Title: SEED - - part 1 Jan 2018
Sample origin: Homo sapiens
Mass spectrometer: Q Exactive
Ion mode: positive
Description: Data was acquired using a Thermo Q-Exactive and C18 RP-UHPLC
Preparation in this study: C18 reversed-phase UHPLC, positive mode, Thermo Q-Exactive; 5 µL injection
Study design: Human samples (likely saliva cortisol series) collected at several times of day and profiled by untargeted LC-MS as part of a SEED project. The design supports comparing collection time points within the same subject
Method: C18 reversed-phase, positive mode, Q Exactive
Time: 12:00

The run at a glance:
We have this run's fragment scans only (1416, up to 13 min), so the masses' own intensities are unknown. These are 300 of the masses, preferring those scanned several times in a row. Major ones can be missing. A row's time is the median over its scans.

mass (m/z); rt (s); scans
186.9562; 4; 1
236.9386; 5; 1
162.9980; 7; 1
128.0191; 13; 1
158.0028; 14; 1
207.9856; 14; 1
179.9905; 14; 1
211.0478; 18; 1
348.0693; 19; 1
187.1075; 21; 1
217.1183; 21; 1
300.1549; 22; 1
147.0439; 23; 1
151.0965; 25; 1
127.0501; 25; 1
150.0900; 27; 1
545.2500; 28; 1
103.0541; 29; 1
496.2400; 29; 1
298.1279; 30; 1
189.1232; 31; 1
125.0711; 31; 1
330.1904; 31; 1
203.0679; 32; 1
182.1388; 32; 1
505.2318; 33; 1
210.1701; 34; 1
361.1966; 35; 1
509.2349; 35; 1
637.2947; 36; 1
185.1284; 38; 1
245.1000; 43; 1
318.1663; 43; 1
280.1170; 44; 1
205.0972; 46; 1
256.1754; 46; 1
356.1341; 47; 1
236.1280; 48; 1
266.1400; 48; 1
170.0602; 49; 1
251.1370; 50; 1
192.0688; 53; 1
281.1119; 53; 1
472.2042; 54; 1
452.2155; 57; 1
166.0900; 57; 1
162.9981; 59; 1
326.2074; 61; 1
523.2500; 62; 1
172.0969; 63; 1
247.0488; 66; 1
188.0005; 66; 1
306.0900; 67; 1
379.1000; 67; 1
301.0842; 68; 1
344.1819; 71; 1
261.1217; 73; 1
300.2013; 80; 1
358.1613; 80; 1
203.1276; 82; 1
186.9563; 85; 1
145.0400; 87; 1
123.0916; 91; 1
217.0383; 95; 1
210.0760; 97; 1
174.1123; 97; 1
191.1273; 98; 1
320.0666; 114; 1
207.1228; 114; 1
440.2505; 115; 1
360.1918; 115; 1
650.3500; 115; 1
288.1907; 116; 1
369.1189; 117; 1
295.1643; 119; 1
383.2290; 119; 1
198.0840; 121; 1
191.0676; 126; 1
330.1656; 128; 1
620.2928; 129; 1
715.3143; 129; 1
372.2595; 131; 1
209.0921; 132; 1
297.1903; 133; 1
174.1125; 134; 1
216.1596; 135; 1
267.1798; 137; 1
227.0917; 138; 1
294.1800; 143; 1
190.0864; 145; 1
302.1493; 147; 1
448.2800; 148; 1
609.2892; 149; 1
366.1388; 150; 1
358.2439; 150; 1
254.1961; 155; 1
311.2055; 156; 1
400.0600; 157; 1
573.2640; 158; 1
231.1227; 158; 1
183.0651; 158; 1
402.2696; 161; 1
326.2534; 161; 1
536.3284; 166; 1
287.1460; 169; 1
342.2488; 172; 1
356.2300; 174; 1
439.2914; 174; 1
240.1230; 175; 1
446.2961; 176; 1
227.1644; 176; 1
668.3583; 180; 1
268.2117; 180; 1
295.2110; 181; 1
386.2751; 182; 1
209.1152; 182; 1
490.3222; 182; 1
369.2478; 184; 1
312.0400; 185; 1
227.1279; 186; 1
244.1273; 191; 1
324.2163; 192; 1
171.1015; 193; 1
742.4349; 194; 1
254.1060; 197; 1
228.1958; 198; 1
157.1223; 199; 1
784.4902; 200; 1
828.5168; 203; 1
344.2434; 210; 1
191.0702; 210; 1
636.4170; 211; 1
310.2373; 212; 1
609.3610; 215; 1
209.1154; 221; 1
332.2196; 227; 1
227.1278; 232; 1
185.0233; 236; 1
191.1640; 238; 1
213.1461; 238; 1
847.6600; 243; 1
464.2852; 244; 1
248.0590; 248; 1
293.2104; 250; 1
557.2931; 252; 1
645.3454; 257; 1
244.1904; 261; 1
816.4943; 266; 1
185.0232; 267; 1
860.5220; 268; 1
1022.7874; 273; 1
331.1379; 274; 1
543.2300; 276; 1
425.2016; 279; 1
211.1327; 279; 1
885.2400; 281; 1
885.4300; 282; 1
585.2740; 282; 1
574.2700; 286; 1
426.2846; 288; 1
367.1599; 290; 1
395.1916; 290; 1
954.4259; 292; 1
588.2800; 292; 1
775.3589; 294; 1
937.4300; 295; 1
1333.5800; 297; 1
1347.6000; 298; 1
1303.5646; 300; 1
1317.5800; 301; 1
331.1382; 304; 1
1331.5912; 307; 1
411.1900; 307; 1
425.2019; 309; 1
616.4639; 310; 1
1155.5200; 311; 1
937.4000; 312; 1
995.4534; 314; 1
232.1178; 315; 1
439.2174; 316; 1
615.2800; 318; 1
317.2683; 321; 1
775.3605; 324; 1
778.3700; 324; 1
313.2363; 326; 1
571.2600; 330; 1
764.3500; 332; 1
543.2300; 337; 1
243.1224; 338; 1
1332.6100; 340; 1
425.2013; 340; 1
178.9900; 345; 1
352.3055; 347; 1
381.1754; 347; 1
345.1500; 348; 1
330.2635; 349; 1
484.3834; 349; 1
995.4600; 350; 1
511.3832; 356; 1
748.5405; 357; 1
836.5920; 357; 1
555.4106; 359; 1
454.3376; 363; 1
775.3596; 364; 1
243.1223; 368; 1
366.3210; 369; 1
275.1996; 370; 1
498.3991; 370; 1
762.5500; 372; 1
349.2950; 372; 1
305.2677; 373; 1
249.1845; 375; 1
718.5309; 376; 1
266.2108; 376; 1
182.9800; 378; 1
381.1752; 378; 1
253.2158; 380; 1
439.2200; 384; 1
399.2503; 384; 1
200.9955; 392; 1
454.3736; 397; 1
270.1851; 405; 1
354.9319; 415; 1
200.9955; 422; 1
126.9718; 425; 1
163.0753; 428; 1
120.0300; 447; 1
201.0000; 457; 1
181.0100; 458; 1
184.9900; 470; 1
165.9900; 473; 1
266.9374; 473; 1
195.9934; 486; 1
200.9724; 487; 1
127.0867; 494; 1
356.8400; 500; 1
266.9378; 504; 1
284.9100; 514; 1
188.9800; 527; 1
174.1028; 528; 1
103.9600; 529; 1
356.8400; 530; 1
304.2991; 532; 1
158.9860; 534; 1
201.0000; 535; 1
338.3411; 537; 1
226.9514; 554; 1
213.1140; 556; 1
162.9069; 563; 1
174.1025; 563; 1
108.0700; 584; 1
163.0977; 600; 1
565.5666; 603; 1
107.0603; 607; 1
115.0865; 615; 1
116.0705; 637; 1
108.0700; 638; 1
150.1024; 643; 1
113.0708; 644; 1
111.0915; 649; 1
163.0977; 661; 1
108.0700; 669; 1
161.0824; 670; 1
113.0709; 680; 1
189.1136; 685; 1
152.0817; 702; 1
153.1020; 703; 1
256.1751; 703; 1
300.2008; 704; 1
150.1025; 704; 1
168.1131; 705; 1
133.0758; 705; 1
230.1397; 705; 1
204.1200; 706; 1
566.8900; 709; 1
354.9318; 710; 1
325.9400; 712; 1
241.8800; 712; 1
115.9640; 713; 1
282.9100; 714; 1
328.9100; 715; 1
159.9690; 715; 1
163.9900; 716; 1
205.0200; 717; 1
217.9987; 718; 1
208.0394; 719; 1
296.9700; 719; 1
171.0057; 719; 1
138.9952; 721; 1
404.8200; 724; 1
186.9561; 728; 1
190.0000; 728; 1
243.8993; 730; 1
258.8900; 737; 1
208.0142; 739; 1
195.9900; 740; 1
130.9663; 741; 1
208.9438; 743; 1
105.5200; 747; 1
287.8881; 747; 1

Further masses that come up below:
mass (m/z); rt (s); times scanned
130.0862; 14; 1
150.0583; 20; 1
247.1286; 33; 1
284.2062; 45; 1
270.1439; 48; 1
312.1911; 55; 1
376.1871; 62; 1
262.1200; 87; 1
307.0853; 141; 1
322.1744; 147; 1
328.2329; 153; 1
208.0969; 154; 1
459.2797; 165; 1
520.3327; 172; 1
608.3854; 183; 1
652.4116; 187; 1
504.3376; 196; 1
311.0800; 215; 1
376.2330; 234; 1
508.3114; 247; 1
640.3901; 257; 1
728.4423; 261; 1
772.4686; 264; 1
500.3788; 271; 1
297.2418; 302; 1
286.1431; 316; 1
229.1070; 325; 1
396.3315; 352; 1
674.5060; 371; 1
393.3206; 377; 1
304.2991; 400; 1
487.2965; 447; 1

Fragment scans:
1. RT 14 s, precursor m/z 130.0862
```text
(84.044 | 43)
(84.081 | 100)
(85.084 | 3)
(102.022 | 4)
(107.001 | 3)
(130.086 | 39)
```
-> [M+H]+ of C6H11NO2; best candidate, uncertain: Pipecolic acid, O=C(O)C1CCCCN1. Confidence 0.70.
Peak assignments: 84.044 C4H6NO+ loss of C2H6O; 84.081 C5H10N+ loss of CH2O2; 130.086 C6H12NO2+ precursor
Ranked candidates for C6H11NO2 [M+H]+: 0.70 Pipecolic acid, O=C(O)C1CCCCN1; 0.30 something else

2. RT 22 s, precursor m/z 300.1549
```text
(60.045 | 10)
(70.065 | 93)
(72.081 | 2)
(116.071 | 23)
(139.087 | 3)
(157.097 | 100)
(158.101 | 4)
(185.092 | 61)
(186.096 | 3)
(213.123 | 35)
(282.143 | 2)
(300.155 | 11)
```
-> Likely Ser-Pro-Pro, NC(CO)C(=O)N1CCCC1C(=O)N1CCCC1C(=O)O or a close isomer (C13H21N3O5, [M+H]+). Confidence 0.77.
Peak assignments: 60.045 C2H6NO+; 70.065 C4H8N+; 116.071 C5H10NO2+; 157.097 C7H13N2O2+; 185.092 C8H13N2O3+; 213.123 C10H17N2O3+ loss of C3H5NO2; 300.155 C13H22N3O5+ precursor

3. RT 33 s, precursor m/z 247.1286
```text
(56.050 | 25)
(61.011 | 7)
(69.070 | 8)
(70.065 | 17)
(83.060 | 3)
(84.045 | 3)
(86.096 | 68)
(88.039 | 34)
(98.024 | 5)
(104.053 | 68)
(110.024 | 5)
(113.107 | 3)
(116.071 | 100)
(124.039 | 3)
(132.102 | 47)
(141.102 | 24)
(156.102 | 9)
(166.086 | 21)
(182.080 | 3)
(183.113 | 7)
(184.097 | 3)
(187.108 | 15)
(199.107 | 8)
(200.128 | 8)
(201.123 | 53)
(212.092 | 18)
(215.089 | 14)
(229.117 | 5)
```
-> Tentatively Asp-Ile, CCC(C)C(NC(=O)C(N)CC(=O)O)C(=O)O or a related isomer (C10H18N2O5, [M+H]+). Confidence 0.63.
Peak assignments: 56.050 C3H6N+; 69.070 C5H9+; 70.065 C4H8N+; 86.096 C5H12N+; 88.039 C3H6NO2+; 98.024 C4H4NO2+; 110.024 C5H4NO2+; 116.071 C5H10NO2+; 132.102 C6H14NO2+; 141.102 C7H13N2O+; 156.102 C8H14NO2+ loss of C2H5NO3; 166.086 C9H12NO2+; 183.113 C9H15N2O2+ loss of CH2O2 + H2O; 187.108 C8H15N2O3+ loss of C2H4O2; 199.107 C9H15N2O3+ loss of CH4O2; 201.123 C9H17N2O3+ loss of CH2O2; 212.092 C10H14NO4+ loss of H2O + NH3

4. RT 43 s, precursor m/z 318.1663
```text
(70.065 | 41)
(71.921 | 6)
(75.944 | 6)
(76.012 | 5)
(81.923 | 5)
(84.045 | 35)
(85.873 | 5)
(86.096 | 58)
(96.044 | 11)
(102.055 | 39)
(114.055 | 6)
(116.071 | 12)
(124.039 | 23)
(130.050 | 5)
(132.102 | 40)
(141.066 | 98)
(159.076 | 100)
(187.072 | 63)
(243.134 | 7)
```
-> Tentatively Gly-Glu-Leu, CC(C)CC(NC(=O)C(CCC(=O)O)NC(=O)CN)C(=O)O or a related isomer (C13H23N3O6, [M+H]+). Confidence 0.51.
Peak assignments: 70.065 C4H8N+; 84.045 C4H6NO+; 86.096 C5H12N+; 96.044 C5H6NO+; 102.055 C4H8NO2+; 114.055 C5H8NO2+; 116.071 C5H10NO2+; 124.039 C6H6NO2+; 130.050 C5H8NO3+; 132.102 C6H14NO2+; 141.066 C6H9N2O2+; 159.076 C6H11N2O3+; 187.072 C7H11N2O4+; 243.134 C11H19N2O4+ loss of C2H5NO2
Ranked candidates for C13H23N3O6 [M+H]+: 0.33 Gly-Glu-Leu, CC(C)CC(NC(=O)C(CCC(=O)O)NC(=O)CN)C(=O)O; 0.09 Gly-Glu-Ile, CCC(C)C(NC(=O)C(CCC(=O)O)NC(=O)CN)C(=O)O; 0.58 something else

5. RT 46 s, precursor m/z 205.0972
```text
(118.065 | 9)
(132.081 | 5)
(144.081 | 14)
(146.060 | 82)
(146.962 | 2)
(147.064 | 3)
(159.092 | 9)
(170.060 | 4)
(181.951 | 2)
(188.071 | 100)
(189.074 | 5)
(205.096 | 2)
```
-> Tryptophan, C11H12N2O2, [M+H]+, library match (level 2). SMILES NC(Cc1c[nH]c2ccccc12)C(=O)O The spectrum does not separate it from O=C(O)CNCc1c[nH]c2ccccc12.
Peak assignments: 118.065 C8H8N+ loss of C3H5NO2; 132.081 C9H10N+ loss of C2H3NO2; 144.081 C10H10N+ loss of CH3NO2; 146.060 C9H8NO+ loss of C2H5NO; 159.092 C10H11N2+ loss of CH2O2; 170.060 C11H8NO+ loss of H2O + NH3; 188.071 C11H10NO2+ loss of NH3; 205.096 C11H13N2O2+ precursor

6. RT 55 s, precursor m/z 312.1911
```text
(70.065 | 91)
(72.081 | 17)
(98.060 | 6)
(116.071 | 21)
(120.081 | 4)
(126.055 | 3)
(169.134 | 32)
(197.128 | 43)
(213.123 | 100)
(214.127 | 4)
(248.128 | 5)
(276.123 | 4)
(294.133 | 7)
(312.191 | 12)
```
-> Neutral formula C15H25N3O4 ([M+H]+); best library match Val-pro-pro, SMILES CC(C)C(N)C(=O)N1CCCC1C(=O)N1CCCC1C(=O)O.
Peak assignments: 70.065 C4H8N+ pyrrolinium (proline/pyrrolidine immonium); 72.081 C4H10N+ valine immonium; 116.071 C5H10NO2+ (*N1CCCC1C(=O)O); 169.134 C9H17N2O+ (*C1CCCN1C(=O)C(N)C(C)C); 197.128 C10H17N2O2+ (*C(=O)C1CCCN1C(=O)C(N)C(C)C); 213.123 C10H17N2O3+ (*N1CCCC1C(=O)N1CCCC1C(=O)O); 312.191 C15H26N3O4+ precursor

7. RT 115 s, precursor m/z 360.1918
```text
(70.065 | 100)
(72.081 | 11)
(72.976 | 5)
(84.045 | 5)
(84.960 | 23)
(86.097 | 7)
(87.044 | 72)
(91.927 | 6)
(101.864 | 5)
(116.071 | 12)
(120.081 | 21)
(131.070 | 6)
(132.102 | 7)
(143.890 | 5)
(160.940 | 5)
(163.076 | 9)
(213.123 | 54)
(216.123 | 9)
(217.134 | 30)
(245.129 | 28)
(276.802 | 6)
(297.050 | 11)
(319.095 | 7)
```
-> Tentatively Phe-Pro-Pro, NC(Cc1ccccc1)C(=O)N1CCCC1C(=O)N1CCCC1C(=O)O or a related isomer (C19H25N3O4, [M+H]+). Confidence 0.66.
Peak assignments: 70.065 C4H8N+; 72.081 C4H10N+; 84.045 C4H6NO+; 86.097 C5H12N+; 87.044 C4H7O2+; 116.071 C5H10NO2+; 120.081 C8H10N+; 131.070 C6H11O3+; 132.102 C6H14NO2+; 163.076 C10H11O2+; 213.123 C10H17N2O3+; 216.123 C10H18NO4+; 217.134 C13H17N2O+; 245.129 C14H17N2O2+

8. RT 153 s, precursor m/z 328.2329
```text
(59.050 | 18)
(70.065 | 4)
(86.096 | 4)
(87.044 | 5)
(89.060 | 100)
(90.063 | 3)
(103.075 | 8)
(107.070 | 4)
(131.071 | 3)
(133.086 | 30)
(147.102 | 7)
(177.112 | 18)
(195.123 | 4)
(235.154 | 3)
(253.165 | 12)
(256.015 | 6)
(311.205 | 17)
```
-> [M+NH4]+ of C14H30O7; best candidate, uncertain: COCCOCCOCCOCCOCCOCCOC. Confidence 0.59.
Peak assignments: 59.050 C3H7O+; 87.044 C4H7O2+; 89.060 C4H9O2+; 103.075 C5H11O2+; 107.070 C4H11O3+; 133.086 C6H13O3+; 147.102 C7H15O3+; 177.112 C8H17O4+; 195.123 C8H19O5+; 253.165 C11H25O6+ loss of C3H9NO; 311.205 C14H31O7+ loss of NH3
Ranked candidates for C14H30O7 [M+NH4]+: 0.59 COCCOCCOCCOCCOCCOCCOC; 0.41 something else

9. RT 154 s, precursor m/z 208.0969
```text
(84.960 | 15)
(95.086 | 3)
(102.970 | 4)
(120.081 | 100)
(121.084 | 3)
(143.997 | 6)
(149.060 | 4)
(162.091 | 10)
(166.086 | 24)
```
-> N-acetylphenylalanine, C11H13NO3, [M+H]+, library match (level 2). SMILES CC(=O)NC(Cc1ccccc1)C(=O)O.
Peak assignments: 120.081 C8H10N+ phenylalanine immonium; 149.060 C9H9O2+ (*C(Cc1ccccc1)C(=O)O); 162.091 C10H12NO+ loss of CH2O2; 166.086 C9H12NO2+ loss of C2H2O

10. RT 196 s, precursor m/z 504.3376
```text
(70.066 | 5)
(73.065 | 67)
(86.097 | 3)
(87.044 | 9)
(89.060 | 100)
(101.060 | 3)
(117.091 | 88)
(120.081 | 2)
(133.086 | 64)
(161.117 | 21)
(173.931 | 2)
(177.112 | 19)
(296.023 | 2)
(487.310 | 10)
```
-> [M+NH4]+ of C22H46O11; best candidate, uncertain: CCOCCOCCOCCOCCOCCOCCOCCOCCOCCOCCO. Confidence 0.62. Class: Organooxygen compounds.
Peak assignments: 73.065 C4H9O+; 87.044 C4H7O2+; 89.060 C4H9O2+; 117.091 C6H13O2+; 133.086 C6H13O3+; 161.117 C8H17O3+; 177.112 C8H17O4+; 487.310 C22H47O11+ loss of NH3
Ranked candidates for C22H46O11 [M+NH4]+: 0.62 CCOCCOCCOCCOCCOCCOCCOCCOCCOCCOCCO; 0.38 something else

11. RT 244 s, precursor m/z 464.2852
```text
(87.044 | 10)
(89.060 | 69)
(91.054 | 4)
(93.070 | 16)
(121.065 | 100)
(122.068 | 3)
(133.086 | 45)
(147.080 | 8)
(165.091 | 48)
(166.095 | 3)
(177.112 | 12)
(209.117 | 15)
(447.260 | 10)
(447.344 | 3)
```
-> [M+NH4]+ of C22H38O9; best candidate, uncertain: OCCOCCOCCOCCOCCOCCOCCOCCOc1ccccc1. Confidence 0.68.
Peak assignments: 87.044 C4H7O2+; 89.060 C4H9O2+; 93.070 C7H9+; 121.065 C8H9O+; 133.086 C6H13O3+; 147.080 C10H11O+; 165.091 C10H13O2+; 177.112 C8H17O4+; 209.117 C12H17O3+; 447.260 C22H39O9+ loss of NH3
Ranked candidates for C22H38O9 [M+NH4]+: 0.68 OCCOCCOCCOCCOCCOCCOCCOCCOc1ccccc1; 0.32 something else

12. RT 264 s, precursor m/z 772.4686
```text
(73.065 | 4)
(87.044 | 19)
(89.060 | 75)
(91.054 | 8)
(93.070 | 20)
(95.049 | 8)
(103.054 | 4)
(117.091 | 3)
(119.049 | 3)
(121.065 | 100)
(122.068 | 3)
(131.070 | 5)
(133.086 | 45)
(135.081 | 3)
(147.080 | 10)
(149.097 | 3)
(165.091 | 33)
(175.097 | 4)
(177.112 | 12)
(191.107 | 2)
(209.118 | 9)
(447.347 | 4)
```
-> [M+NH4]+ of C36H66O16, probably OCCOCCOCCOCCOCCOCCOCCOCCOCCOCCOCCOCCOCCOCCOCCOc1ccccc1. Confidence 0.72. Class: Phenol ethers.
Peak assignments: 87.044 C4H7O2+; 89.060 C4H9O2+ (*CCOCCO); 91.054 C7H7+; 93.070 C7H9+; 95.049 C6H7O+ (*Oc1ccccc1); 121.065 C8H9O+ (*CCOc1ccccc1); 131.070 C6H11O3+; 133.086 C6H13O3+ (*CCOCCOCCO); 147.080 C10H11O+; 165.091 C10H13O2+ (*CCOCCOc1ccccc1); 177.112 C8H17O4+ (*CCOCCOCCOCCO); 209.118 C12H17O3+ (*CCOCCOCCOc1ccccc1)
Ranked candidates for C36H66O16 [M+NH4]+: 0.72 OCCOCCOCCOCCOCCOCCOCCOCCOCCOCCOCCOCCOCCOCCOCCOc1ccccc1; 0.28 something else

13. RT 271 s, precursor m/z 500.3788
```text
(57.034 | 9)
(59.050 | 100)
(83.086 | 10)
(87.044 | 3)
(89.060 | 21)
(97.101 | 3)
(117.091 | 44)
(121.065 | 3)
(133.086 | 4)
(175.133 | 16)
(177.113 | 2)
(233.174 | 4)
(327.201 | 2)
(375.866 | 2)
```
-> [M+NH4]+ of C24H50O9, probably PPG (8), CC(O)COC(C)COC(C)COC(C)COC(C)COC(C)COC(C)COC(C)CO. Confidence 0.70.
Peak assignments: 57.034 C3H5O+; 59.050 C3H7O+; 83.086 C6H11+; 89.060 C4H9O2+ (*COC(C)CO); 117.091 C6H13O2+; 133.086 C6H13O3+; 175.133 C9H19O3+; 233.174 C12H25O4+
Ranked candidates for C24H50O9 [M+NH4]+: 0.70 PPG (8), CC(O)COC(C)COC(C)COC(C)COC(C)COC(C)COC(C)COC(C)CO; 0.06 CC(O)COC(C)COC(C)COC(C)COCC(C)OCC(C)OCC(C)OCC(C)O; 0.24 something else

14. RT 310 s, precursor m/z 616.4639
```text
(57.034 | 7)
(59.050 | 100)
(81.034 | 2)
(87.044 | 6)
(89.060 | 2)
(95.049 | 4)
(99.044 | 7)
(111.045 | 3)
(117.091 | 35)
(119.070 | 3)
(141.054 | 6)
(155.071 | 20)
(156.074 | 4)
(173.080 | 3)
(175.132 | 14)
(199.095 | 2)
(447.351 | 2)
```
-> [M+NH4]+ of C30H62O11, probably PPG (10), CC(O)COC(C)COC(C)COC(C)COC(C)COC(C)COC(C)COC(C)COC(C)COC(C)CO. Confidence 0.78.
Peak assignments: 57.034 C3H5O+; 59.050 C3H7O+; 87.044 C4H7O2+; 99.044 C5H7O2+; 117.091 C6H13O2+; 141.054 C7H9O3+; 155.071 C8H11O3+; 175.132 C9H19O3+
Ranked candidates for C30H62O11 [M+NH4]+: 0.78 PPG (10), CC(O)COC(C)COC(C)COC(C)COC(C)COC(C)COC(C)COC(C)COC(C)COC(C)CO; 0.06 CC(O)COC(C)COC(C)COC(C)COC(C)COCC(C)OCC(C)OCC(C)OCC(C)OCC(C)O; 0.16 something else

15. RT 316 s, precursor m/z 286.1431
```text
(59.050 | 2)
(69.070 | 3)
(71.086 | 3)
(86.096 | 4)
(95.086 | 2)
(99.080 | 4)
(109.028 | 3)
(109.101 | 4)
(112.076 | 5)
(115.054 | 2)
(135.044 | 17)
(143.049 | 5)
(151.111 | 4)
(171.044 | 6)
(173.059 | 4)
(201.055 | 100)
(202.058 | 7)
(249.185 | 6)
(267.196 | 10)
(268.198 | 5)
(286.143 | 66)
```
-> C17H19NO3, [M+H]+: Piperine or an isomer (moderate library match). C1CCCN(C(=O)C=CC=Cc2ccc3c(c2)OCO3)C1.
Peak assignments: 86.096 C5H12N+; 112.076 C6H10NO+; 115.054 C9H7+; 135.044 C8H7O2+; 143.049 C10H7O+; 171.044 C11H7O2+; 173.059 C11H9O2+; 201.055 C12H9O3+ loss of C5H11N; 286.143 C17H20NO3+ precursor

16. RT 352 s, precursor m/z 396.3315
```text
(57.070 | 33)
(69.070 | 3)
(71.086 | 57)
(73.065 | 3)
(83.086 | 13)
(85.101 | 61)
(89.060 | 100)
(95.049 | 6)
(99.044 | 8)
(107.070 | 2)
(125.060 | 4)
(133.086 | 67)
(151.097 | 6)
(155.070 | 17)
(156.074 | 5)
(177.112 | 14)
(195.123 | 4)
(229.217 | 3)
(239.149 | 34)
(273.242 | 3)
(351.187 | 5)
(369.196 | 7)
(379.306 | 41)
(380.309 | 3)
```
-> Tentatively 2-[2-[2-[2-(2-decoxyethoxy)ethoxy]ethoxy]ethoxy]ethanol, CCCCCCCCCCOCCOCCOCCOCCOCCO or a related isomer (C20H42O6, [M+NH4]+). Confidence 0.52.
Peak assignments: 57.070 C4H9+; 71.086 C5H11+; 83.086 C6H11+; 85.101 C6H13+; 89.060 C4H9O2+; 95.049 C6H7O+; 99.044 C5H7O2+; 133.086 C6H13O3+; 151.097 C6H15O4+; 155.070 C8H11O3+; 177.112 C8H17O4+; 195.123 C8H19O5+; 239.149 C10H23O6+; 379.306 C20H43O6+ loss of NH3

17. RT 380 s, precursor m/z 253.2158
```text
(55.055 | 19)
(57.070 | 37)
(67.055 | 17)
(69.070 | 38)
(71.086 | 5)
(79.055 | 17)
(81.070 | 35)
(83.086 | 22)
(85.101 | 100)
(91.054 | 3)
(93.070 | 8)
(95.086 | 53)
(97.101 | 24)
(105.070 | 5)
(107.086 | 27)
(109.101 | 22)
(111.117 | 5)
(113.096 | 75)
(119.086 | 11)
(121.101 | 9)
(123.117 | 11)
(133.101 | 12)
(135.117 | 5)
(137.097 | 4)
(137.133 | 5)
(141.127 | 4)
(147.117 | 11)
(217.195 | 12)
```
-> [M+H-H2O]+ of C16H30O3; best candidate, uncertain: 10-keto palmitic acid, CCCCCCC(=O)CCCCCCCCC(=O)O. Confidence 0.58.
Peak assignments: 55.055 C4H7+; 57.070 C4H9+; 67.055 C5H7+; 69.070 C5H9+; 71.086 C5H11+; 79.055 C6H7+; 81.070 C6H9+; 83.086 C6H11+; 85.101 C6H13+; 93.070 C7H9+; 95.086 C7H11+; 97.101 C7H13+; 105.070 C8H9+; 107.086 C8H11+; 109.101 C8H13+; 111.117 C8H15+; 113.096 C7H13O+; 119.086 C9H11+; 121.101 C9H13+; 123.117 C9H15+; 133.101 C10H13+; 135.117 C10H15+; 137.097 C9H13O+; 137.133 C10H17+; 217.195 C16H25+ loss of 2 H2O
Ranked candidates for C16H30O3 [M+H-H2O]+: 0.58 10-keto palmitic acid, CCCCCCC(=O)CCCCCCCCC(=O)O; 0.42 something else

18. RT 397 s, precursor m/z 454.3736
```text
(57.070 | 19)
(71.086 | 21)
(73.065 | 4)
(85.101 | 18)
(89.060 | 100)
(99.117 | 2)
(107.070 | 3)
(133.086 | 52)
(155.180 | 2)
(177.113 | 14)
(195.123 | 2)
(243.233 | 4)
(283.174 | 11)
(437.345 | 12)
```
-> Tentatively CCCCCCCCCCCOCCOCCOCCOCCOCCOCCO or a related isomer (C23H48O7, [M+NH4]+). Confidence 0.67. Class: Organooxygen compounds.
Peak assignments: 57.070 C4H9+; 71.086 C5H11+; 73.065 C4H9O+; 85.101 C6H13+; 89.060 C4H9O2+; 133.086 C6H13O3+; 177.113 C8H17O4+; 283.174 C12H27O7+

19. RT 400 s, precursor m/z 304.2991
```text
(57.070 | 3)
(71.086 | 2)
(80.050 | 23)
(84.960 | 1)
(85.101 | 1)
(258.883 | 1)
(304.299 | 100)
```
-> Cetylpyridinium, CCCCCCCCCCCCCCCC[n+]1ccccc1 or a close isomer (C21H38N, [M]+). Confidence 0.98.
Peak assignments: 57.070 C4H9+; 71.086 C5H11+; 80.050 C5H6N+; 85.101 C6H13+; 304.299 C21H38N+ precursor

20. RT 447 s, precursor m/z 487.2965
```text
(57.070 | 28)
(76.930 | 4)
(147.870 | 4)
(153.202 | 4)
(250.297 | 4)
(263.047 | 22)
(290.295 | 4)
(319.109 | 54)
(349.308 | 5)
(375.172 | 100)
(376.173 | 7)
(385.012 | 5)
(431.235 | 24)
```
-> [M+H]+ of C29H43O4P; best candidate, uncertain: CC(C)(C)c1cc2c(c(C(C)(C)C)c1)OP(=O)(O)Oc1c(cc(C(C)(C)C)cc1C(C)(C)C)C2. Confidence 0.52.
Peak assignments: 57.070 C4H9+; 263.047 C13H12O4P+; 319.109 C17H20O4P+; 375.172 C21H28O4P+; 431.235 C25H36O4P+ loss of C4H8
Ranked candidates for C29H43O4P [M+H]+: 0.52 CC(C)(C)c1cc2c(c(C(C)(C)C)c1)OP(=O)(O)Oc1c(cc(C(C)(C)C)cc1C(C)(C)C)C2; 0.04 CC(C)(C)c1ccc2c(C(C)(C)C)c1Cc1c(C(C)(C)C)ccc(c1C(C)(C)C)OP(=O)(O)O2; 0.04 COP1(=O)Oc2c(cc(C(C)(C)C)cc2C(C)(C)C)-c2cc(C(C)(C)C)cc(C(C)(C)C)c2O1; 0.04 CC(C)(C)c1cc2c(c(C(C)(C)C)c1)Cc1c(cc(C(C)(C)C)cc1C(C)(C)C)OP(=O)(O)O2; 0.36 something else

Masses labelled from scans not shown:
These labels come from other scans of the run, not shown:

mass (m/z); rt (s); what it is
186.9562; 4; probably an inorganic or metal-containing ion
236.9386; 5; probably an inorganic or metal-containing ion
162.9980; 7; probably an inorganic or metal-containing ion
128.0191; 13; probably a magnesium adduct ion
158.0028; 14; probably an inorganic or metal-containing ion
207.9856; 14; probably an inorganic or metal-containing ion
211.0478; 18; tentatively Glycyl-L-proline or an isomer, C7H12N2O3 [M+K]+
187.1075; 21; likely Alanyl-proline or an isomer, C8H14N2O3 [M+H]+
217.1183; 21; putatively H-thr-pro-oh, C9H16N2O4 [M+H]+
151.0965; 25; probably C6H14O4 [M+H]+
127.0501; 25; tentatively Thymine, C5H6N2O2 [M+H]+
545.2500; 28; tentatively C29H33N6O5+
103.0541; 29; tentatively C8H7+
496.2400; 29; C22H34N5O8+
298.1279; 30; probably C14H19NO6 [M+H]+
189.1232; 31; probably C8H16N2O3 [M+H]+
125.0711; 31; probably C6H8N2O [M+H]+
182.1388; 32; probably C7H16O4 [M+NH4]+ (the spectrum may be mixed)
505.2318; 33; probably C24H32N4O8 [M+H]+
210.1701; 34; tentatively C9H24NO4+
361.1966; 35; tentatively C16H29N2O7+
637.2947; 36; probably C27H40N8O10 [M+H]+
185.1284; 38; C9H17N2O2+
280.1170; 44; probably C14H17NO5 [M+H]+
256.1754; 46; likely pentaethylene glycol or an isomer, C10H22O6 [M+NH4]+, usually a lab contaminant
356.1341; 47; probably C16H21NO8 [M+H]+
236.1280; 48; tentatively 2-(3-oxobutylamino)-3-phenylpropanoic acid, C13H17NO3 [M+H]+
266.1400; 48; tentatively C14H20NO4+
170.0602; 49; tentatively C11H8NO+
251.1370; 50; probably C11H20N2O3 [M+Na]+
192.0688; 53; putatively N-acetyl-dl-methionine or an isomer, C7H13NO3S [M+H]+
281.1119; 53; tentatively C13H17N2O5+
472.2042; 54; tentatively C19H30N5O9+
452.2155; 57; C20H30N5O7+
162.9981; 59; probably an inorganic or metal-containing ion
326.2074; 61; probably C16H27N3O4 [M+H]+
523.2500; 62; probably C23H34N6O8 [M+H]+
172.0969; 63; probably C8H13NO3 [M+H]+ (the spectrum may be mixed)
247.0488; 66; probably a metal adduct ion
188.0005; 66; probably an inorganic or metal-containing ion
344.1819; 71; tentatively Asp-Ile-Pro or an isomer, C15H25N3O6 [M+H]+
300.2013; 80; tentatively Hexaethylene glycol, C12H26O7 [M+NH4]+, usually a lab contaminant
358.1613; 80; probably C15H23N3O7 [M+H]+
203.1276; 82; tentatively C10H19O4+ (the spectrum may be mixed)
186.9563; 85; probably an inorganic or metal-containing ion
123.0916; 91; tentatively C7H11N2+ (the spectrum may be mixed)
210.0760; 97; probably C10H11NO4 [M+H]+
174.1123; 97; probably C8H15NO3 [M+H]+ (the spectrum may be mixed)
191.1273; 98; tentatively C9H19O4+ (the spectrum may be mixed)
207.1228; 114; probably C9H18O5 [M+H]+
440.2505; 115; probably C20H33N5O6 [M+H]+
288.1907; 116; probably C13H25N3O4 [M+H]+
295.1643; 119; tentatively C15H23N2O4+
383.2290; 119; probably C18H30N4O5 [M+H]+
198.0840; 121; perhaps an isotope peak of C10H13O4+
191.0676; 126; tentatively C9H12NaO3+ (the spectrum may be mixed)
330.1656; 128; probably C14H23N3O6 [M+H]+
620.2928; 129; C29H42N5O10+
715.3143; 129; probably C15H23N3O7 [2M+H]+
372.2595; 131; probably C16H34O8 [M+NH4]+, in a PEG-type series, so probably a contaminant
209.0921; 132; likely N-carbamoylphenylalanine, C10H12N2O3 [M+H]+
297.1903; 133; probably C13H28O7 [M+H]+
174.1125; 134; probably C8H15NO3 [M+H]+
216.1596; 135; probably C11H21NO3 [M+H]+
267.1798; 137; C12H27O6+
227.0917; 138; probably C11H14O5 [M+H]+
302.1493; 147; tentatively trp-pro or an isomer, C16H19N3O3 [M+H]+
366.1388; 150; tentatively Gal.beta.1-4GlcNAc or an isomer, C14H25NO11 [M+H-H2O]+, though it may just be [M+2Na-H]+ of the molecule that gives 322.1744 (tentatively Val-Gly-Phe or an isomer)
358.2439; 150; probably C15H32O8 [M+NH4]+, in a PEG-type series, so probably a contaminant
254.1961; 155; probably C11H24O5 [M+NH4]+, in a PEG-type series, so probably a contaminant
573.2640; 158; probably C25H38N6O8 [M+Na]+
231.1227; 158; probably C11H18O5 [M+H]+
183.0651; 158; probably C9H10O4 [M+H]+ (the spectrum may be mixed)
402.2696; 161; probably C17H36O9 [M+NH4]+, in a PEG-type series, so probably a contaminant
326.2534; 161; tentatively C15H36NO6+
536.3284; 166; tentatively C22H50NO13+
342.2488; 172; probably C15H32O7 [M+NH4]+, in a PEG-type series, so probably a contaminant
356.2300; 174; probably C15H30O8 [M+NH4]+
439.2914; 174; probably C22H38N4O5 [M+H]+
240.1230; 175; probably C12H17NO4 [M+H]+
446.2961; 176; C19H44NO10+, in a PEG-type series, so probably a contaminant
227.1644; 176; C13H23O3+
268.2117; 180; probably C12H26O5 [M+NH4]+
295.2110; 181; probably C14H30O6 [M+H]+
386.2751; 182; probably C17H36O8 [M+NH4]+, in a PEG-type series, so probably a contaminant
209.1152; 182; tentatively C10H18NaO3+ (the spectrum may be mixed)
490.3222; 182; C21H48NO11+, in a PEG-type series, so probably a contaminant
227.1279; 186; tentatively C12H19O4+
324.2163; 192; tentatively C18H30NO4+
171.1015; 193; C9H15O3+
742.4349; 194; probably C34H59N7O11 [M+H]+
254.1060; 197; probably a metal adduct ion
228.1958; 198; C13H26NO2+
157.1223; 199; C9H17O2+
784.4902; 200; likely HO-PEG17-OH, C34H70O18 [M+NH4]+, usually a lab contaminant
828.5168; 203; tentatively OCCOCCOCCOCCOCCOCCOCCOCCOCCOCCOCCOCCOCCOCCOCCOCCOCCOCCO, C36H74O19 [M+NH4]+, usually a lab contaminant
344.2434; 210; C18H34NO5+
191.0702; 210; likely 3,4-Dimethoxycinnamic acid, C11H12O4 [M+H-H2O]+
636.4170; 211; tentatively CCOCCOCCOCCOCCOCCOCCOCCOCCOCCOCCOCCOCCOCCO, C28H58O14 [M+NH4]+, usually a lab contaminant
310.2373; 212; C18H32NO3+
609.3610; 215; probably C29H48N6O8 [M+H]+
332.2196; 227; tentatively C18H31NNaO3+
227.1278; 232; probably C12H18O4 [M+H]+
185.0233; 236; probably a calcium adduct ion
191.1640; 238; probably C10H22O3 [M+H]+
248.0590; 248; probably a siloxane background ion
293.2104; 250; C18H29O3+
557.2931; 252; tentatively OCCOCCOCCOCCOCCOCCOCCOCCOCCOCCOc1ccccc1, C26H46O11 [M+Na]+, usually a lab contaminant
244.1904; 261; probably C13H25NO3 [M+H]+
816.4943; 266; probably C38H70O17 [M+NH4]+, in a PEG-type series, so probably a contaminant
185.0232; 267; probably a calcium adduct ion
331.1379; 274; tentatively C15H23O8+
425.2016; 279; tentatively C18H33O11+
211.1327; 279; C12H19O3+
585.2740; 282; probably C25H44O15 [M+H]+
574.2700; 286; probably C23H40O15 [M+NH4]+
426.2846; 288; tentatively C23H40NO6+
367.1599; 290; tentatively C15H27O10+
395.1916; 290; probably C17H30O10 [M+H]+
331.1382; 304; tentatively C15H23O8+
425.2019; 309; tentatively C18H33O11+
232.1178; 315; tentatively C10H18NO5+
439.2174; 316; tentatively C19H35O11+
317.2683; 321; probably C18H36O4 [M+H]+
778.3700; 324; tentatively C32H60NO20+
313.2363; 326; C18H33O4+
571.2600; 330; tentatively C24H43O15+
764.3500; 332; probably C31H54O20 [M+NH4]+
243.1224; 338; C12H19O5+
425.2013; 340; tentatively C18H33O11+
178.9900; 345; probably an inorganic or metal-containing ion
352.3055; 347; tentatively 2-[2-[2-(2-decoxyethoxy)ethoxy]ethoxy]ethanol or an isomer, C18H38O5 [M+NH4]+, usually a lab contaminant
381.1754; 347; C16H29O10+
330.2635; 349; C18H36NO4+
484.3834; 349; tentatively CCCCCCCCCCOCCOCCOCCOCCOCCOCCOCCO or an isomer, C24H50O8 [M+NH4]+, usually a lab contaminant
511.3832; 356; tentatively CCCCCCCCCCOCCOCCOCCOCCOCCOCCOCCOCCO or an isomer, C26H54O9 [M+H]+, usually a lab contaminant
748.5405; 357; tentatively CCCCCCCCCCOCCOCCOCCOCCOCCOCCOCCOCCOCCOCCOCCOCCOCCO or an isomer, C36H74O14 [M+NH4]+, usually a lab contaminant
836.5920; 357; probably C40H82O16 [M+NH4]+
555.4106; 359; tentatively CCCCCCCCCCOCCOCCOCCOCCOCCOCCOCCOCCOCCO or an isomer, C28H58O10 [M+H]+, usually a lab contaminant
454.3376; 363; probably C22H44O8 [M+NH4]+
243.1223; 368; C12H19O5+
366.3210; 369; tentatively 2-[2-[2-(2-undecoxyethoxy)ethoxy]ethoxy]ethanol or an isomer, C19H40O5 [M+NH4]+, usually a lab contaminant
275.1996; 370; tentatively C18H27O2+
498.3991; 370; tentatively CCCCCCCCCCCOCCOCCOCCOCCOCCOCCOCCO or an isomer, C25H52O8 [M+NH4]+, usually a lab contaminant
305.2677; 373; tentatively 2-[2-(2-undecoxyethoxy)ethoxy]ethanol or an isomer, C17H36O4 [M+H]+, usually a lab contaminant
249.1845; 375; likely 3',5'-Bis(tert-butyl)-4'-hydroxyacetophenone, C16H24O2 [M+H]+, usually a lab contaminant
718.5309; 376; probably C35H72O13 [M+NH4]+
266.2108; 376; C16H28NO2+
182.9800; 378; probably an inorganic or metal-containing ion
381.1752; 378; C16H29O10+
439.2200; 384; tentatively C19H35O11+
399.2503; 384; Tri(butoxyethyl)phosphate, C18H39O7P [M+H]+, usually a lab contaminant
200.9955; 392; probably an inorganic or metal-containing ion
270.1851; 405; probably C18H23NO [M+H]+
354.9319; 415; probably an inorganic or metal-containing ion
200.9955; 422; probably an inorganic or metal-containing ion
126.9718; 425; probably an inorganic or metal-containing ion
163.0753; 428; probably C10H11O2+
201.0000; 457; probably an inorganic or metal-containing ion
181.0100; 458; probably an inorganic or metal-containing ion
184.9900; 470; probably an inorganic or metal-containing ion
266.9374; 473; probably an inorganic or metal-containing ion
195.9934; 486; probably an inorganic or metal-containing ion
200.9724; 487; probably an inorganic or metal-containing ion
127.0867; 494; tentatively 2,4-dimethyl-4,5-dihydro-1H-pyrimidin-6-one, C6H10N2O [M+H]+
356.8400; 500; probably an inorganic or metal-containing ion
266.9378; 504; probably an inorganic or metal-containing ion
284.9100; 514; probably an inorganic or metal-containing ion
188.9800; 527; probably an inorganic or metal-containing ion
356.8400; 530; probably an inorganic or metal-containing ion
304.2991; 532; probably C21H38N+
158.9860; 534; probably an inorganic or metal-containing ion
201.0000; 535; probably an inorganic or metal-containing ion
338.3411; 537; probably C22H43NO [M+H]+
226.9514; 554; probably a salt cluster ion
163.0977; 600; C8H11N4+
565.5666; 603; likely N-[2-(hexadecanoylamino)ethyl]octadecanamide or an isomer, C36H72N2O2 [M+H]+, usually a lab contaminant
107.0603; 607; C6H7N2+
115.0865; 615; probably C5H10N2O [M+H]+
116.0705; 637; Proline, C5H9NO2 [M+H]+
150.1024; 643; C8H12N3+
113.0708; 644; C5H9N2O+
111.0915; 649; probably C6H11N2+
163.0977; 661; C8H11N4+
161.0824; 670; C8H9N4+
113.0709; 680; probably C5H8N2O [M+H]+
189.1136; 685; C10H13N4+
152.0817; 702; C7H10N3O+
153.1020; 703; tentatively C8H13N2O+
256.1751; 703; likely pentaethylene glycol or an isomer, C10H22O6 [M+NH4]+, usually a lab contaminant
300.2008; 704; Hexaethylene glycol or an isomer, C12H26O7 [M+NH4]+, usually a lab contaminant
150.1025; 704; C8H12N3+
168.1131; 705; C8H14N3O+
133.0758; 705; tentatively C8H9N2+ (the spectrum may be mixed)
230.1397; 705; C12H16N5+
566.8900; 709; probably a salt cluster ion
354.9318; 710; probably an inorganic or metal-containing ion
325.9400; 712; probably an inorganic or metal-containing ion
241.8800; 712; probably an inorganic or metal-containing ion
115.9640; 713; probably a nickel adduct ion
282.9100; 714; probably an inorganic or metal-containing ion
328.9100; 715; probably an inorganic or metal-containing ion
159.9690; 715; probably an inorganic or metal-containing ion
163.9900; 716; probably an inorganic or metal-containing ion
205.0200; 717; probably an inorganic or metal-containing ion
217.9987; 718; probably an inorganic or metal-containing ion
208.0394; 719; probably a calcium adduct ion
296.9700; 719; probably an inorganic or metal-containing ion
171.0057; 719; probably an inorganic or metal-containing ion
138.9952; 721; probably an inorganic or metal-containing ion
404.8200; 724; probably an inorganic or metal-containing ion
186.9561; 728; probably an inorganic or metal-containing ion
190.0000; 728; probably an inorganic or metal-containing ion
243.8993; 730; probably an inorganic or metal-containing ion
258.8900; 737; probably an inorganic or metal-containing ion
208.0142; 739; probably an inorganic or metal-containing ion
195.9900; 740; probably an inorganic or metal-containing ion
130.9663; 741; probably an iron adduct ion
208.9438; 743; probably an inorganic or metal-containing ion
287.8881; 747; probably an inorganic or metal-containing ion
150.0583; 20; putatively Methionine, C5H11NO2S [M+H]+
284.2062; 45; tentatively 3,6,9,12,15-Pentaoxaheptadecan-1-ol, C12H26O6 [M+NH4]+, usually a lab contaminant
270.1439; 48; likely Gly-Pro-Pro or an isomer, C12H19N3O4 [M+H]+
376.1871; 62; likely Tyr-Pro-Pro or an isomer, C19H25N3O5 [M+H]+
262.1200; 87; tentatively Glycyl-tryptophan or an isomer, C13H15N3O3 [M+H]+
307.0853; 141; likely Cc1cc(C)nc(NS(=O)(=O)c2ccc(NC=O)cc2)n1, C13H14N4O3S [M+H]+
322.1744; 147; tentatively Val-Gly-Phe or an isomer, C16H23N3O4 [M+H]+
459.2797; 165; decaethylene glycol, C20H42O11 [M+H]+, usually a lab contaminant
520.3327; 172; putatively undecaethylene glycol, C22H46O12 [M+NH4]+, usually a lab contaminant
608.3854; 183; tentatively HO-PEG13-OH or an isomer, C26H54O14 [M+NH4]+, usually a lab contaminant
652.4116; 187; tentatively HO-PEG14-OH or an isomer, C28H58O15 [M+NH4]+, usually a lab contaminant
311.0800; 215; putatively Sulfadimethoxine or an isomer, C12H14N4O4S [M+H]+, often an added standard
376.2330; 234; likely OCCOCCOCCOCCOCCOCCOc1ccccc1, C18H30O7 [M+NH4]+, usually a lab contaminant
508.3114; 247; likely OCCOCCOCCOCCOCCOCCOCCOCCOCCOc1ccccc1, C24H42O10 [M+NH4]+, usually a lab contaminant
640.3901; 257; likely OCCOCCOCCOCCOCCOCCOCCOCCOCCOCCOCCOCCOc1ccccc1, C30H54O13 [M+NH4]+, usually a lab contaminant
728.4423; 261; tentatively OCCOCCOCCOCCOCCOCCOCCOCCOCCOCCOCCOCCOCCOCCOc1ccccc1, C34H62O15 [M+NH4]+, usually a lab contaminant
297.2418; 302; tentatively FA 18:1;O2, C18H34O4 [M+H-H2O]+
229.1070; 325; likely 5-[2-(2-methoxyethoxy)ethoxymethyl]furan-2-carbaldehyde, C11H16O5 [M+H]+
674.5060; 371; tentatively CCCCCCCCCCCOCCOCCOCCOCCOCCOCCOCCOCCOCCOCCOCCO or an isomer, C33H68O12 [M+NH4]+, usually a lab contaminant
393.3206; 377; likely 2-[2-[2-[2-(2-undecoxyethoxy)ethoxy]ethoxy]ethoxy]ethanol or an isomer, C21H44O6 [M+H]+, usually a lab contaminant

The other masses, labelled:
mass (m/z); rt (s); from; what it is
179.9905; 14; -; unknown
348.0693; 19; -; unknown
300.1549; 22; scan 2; likely Ser-Pro-Pro or an isomer, C13H21N3O5 [M+H]+
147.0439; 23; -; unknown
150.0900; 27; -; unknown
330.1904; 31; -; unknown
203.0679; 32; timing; probably [M+K]+ of the molecule that gives 182.1388 (C7H16O4)
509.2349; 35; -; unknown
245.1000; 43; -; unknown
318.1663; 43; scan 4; tentatively Gly-Glu-Leu or an isomer, C13H23N3O6 [M+H]+
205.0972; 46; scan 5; putatively Tryptophan or an isomer, C11H12N2O2 [M+H]+
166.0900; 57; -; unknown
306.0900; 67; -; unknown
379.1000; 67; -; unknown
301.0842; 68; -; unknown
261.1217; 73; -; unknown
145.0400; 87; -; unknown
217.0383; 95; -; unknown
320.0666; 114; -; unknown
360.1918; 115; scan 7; tentatively Phe-Pro-Pro or an isomer, C19H25N3O4 [M+H]+
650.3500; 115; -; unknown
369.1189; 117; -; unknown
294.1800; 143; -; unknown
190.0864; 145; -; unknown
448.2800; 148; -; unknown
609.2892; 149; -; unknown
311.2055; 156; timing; probably [M+H]+ of the molecule that gives 328.2329 (tentatively COCCOCCOCCOCCOCCOCCOC), usually a lab contaminant
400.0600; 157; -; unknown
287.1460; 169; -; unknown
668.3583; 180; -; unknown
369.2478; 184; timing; probably [M+H]+ of the molecule that gives 386.2751 (C17H36O8), in a PEG-type series, so probably a contaminant
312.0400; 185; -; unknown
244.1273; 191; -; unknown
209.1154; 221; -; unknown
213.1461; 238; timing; probably [M+Na]+ of the molecule that gives 191.1640 (C10H22O3)
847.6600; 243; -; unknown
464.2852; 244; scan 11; tentatively OCCOCCOCCOCCOCCOCCOCCOCCOc1ccccc1, C22H38O9 [M+NH4]+, usually a lab contaminant
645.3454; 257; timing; probably [M+Na]+ of the molecule that gives 640.3901 (C30H54O13), usually a lab contaminant
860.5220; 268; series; probably an ethoxylated polymer, one of a series with steps of C2H4O
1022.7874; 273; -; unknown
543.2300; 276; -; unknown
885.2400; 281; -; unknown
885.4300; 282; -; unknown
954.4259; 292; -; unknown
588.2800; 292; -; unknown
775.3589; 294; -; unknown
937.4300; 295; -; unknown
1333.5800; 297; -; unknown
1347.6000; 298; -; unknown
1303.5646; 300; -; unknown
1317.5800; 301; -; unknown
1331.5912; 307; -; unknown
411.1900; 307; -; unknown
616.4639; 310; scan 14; likely PPG (10), C30H62O11 [M+NH4]+, usually a lab contaminant
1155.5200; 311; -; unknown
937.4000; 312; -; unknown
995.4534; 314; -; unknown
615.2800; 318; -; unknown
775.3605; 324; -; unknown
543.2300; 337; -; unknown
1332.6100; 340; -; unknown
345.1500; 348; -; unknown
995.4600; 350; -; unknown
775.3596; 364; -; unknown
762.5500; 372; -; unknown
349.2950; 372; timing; probably [M+H]+ of the molecule that gives 366.3210 (C19H40O5), usually a lab contaminant
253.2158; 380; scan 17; tentatively 10-keto palmitic acid, C16H30O3 [M+H-H2O]+
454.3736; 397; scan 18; tentatively CCCCCCCCCCCOCCOCCOCCOCCOCCOCCO or an isomer, C23H48O7 [M+NH4]+, usually a lab contaminant
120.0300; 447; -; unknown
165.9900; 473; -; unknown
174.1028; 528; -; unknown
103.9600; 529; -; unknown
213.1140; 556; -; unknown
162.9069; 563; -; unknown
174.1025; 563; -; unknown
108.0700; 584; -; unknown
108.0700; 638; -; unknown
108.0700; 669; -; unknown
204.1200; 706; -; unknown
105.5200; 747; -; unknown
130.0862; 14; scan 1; tentatively Pipecolic acid, C6H11NO2 [M+H]+
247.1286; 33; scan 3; tentatively Asp-Ile or an isomer, C10H18N2O5 [M+H]+
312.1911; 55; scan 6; putatively Val-pro-pro, C15H25N3O4 [M+H]+
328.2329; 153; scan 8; tentatively COCCOCCOCCOCCOCCOCCOC, C14H30O7 [M+NH4]+, usually a lab contaminant
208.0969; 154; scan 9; putatively N-acetylphenylalanine, C11H13NO3 [M+H]+
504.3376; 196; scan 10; tentatively CCOCCOCCOCCOCCOCCOCCOCCOCCOCCOCCO, C22H46O11 [M+NH4]+, usually a lab contaminant
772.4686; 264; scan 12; likely OCCOCCOCCOCCOCCOCCOCCOCCOCCOCCOCCOCCOCCOCCOCCOc1ccccc1, C36H66O16 [M+NH4]+, usually a lab contaminant
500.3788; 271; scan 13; likely PPG (8), C24H50O9 [M+NH4]+, usually a lab contaminant
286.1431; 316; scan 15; tentatively Piperine or an isomer, C17H19NO3 [M+H]+
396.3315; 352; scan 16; tentatively 2-[2-[2-[2-(2-decoxyethoxy)ethoxy]ethoxy]ethoxy]ethanol or an isomer, C20H42O6 [M+NH4]+, usually a lab contaminant
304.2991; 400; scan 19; Cetylpyridinium or an isomer, C21H38N [M]+, usually a lab contaminant
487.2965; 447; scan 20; tentatively CC(C)(C)c1cc2c(c(C(C)(C)C)c1)OP(=O)(O)Oc1c(cc(C(C)(C)C)cc1C(C)(C)C)C2, C29H43O4P [M+H]+, usually a lab contaminant

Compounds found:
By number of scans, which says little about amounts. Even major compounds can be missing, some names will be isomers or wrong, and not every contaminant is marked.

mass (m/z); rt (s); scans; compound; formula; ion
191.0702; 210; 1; likely 3,4-Dimethoxycinnamic acid; C11H12O4; [M+H-H2O]+
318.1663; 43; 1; tentatively Gly-Glu-Leu or an isomer; C13H23N3O6; [M+H]+
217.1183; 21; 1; putatively H-thr-pro-oh; C9H16N2O4; [M+H]+
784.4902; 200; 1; likely HO-PEG17-OH, usually a lab contaminant; C34H70O18; [M+NH4]+
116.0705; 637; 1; Proline; C5H9NO2; [M+H]+
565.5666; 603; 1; likely N-[2-(hexadecanoylamino)ethyl]octadecanamide or an isomer, usually a lab contaminant; C36H72N2O2; [M+H]+
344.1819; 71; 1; tentatively Asp-Ile-Pro or an isomer; C15H25N3O6; [M+H]+
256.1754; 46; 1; likely pentaethylene glycol or an isomer, usually a lab contaminant; C10H22O6; [M+NH4]+
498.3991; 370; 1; tentatively CCCCCCCCCCCOCCOCCOCCOCCOCCOCCOCCO or an isomer, usually a lab contaminant; C25H52O8; [M+NH4]+
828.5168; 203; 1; tentatively OCCOCCOCCOCCOCCOCCOCCOCCOCCOCCOCCOCCOCCOCCOCCOCCOCCOCCO, usually a lab contaminant; C36H74O19; [M+NH4]+
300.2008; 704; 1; Hexaethylene glycol or an isomer, usually a lab contaminant; C12H26O7; [M+NH4]+
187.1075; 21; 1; likely Alanyl-proline or an isomer; C8H14N2O3; [M+H]+
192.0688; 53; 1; putatively N-acetyl-dl-methionine or an isomer; C7H13NO3S; [M+H]+
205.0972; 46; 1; putatively Tryptophan or an isomer; C11H12N2O2; [M+H]+
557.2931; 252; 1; tentatively OCCOCCOCCOCCOCCOCCOCCOCCOCCOCCOc1ccccc1, usually a lab contaminant; C26H46O11; [M+Na]+
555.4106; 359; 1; tentatively CCCCCCCCCCOCCOCCOCCOCCOCCOCCOCCOCCOCCO or an isomer, usually a lab contaminant; C28H58O10; [M+H]+
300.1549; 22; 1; likely Ser-Pro-Pro or an isomer; C13H21N3O5; [M+H]+
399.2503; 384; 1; Tri(butoxyethyl)phosphate, usually a lab contaminant; C18H39O7P; [M+H]+
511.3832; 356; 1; tentatively CCCCCCCCCCOCCOCCOCCOCCOCCOCCOCCOCCO or an isomer, usually a lab contaminant; C26H54O9; [M+H]+
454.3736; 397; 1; tentatively CCCCCCCCCCCOCCOCCOCCOCCOCCOCCO or an isomer, usually a lab contaminant; C23H48O7; [M+NH4]+
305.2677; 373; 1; tentatively 2-[2-(2-undecoxyethoxy)ethoxy]ethanol or an isomer, usually a lab contaminant; C17H36O4; [M+H]+
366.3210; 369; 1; tentatively 2-[2-[2-(2-undecoxyethoxy)ethoxy]ethoxy]ethanol or an isomer, usually a lab contaminant; C19H40O5; [M+NH4]+
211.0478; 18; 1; tentatively Glycyl-L-proline or an isomer; C7H12N2O3; [M+K]+
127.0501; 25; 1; tentatively Thymine; C5H6N2O2; [M+H]+
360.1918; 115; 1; tentatively Phe-Pro-Pro or an isomer; C19H25N3O4; [M+H]+
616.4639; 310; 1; likely PPG (10), usually a lab contaminant; C30H62O11; [M+NH4]+
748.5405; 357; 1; tentatively CCCCCCCCCCOCCOCCOCCOCCOCCOCCOCCOCCOCCOCCOCCOCCOCCO or an isomer, usually a lab contaminant; C36H74O14; [M+NH4]+
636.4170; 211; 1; tentatively CCOCCOCCOCCOCCOCCOCCOCCOCCOCCOCCOCCOCCOCCO, usually a lab contaminant; C28H58O14; [M+NH4]+
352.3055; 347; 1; tentatively 2-[2-[2-(2-decoxyethoxy)ethoxy]ethoxy]ethanol or an isomer, usually a lab contaminant; C18H38O5; [M+NH4]+
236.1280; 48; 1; tentatively 2-(3-oxobutylamino)-3-phenylpropanoic acid; C13H17NO3; [M+H]+
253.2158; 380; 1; tentatively 10-keto palmitic acid; C16H30O3; [M+H-H2O]+
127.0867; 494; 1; tentatively 2,4-dimethyl-4,5-dihydro-1H-pyrimidin-6-one; C6H10N2O; [M+H]+
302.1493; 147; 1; tentatively trp-pro or an isomer; C16H19N3O3; [M+H]+
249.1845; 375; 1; likely 3',5'-Bis(tert-butyl)-4'-hydroxyacetophenone, usually a lab contaminant; C16H24O2; [M+H]+
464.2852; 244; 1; tentatively OCCOCCOCCOCCOCCOCCOCCOCCOc1ccccc1, usually a lab contaminant; C22H38O9; [M+NH4]+
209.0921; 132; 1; likely N-carbamoylphenylalanine; C10H12N2O3; [M+H]+
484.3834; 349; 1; tentatively CCCCCCCCCCOCCOCCOCCOCCOCCOCCOCCO or an isomer, usually a lab contaminant; C24H50O8; [M+NH4]+
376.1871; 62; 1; likely Tyr-Pro-Pro or an isomer; C19H25N3O5; [M+H]+
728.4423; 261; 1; tentatively OCCOCCOCCOCCOCCOCCOCCOCCOCCOCCOCCOCCOCCOCCOc1ccccc1, usually a lab contaminant; C34H62O15; [M+NH4]+
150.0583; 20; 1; putatively Methionine; C5H11NO2S; [M+H]+
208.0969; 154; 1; putatively N-acetylphenylalanine; C11H13NO3; [M+H]+
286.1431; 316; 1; tentatively Piperine or an isomer; C17H19NO3; [M+H]+
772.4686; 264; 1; likely OCCOCCOCCOCCOCCOCCOCCOCCOCCOCCOCCOCCOCCOCCOCCOc1ccccc1, usually a lab contaminant; C36H66O16; [M+NH4]+
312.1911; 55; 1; putatively Val-pro-pro; C15H25N3O4; [M+H]+
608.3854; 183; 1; tentatively HO-PEG13-OH or an isomer, usually a lab contaminant; C26H54O14; [M+NH4]+
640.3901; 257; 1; likely OCCOCCOCCOCCOCCOCCOCCOCCOCCOCCOCCOCCOc1ccccc1, usually a lab contaminant; C30H54O13; [M+NH4]+
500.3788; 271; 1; likely PPG (8), usually a lab contaminant; C24H50O9; [M+NH4]+
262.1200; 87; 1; tentatively Glycyl-tryptophan or an isomer; C13H15N3O3; [M+H]+
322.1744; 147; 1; tentatively Val-Gly-Phe or an isomer; C16H23N3O4; [M+H]+
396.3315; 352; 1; tentatively 2-[2-[2-[2-(2-decoxyethoxy)ethoxy]ethoxy]ethoxy]ethanol or an isomer, usually a lab contaminant; C20H42O6; [M+NH4]+
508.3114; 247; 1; likely OCCOCCOCCOCCOCCOCCOCCOCCOCCOc1ccccc1, usually a lab contaminant; C24H42O10; [M+NH4]+
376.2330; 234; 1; likely OCCOCCOCCOCCOCCOCCOc1ccccc1, usually a lab contaminant; C18H30O7; [M+NH4]+
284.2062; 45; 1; tentatively 3,6,9,12,15-Pentaoxaheptadecan-1-ol, usually a lab contaminant; C12H26O6; [M+NH4]+
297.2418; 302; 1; tentatively FA 18:1;O2; C18H34O4; [M+H-H2O]+
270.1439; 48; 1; likely Gly-Pro-Pro or an isomer; C12H19N3O4; [M+H]+
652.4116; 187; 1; tentatively HO-PEG14-OH or an isomer, usually a lab contaminant; C28H58O15; [M+NH4]+
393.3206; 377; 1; likely 2-[2-[2-[2-(2-undecoxyethoxy)ethoxy]ethoxy]ethoxy]ethanol or an isomer, usually a lab contaminant; C21H44O6; [M+H]+
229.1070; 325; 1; likely 5-[2-(2-methoxyethoxy)ethoxymethyl]furan-2-carbaldehyde; C11H16O5; [M+H]+
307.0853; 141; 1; likely Cc1cc(C)nc(NS(=O)(=O)c2ccc(NC=O)cc2)n1; C13H14N4O3S; [M+H]+
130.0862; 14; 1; tentatively Pipecolic acid; C6H11NO2; [M+H]+
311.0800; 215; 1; putatively Sulfadimethoxine or an isomer, often an added standard; C12H14N4O4S; [M+H]+
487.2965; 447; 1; tentatively CC(C)(C)c1cc2c(c(C(C)(C)C)c1)OP(=O)(O)Oc1c(cc(C(C)(C)C)cc1C(C)(C)C)C2, usually a lab contaminant; C29H43O4P; [M+H]+
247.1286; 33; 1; tentatively Asp-Ile or an isomer; C10H18N2O5; [M+H]+
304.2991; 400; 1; Cetylpyridinium or an isomer, usually a lab contaminant; C21H38N; [M]+
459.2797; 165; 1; decaethylene glycol, usually a lab contaminant; C20H42O11; [M+H]+
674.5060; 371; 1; tentatively CCCCCCCCCCCOCCOCCOCCOCCOCCOCCOCCOCCOCCOCCOCCO or an isomer, usually a lab contaminant; C33H68O12; [M+NH4]+
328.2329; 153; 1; tentatively COCCOCCOCCOCCOCCOCCOC, usually a lab contaminant; C14H30O7; [M+NH4]+
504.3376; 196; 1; tentatively CCOCCOCCOCCOCCOCCOCCOCCOCCOCCOCCO, usually a lab contaminant; C22H46O11; [M+NH4]+
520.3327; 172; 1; putatively undecaethylene glycol, usually a lab contaminant; C22H46O12; [M+NH4]+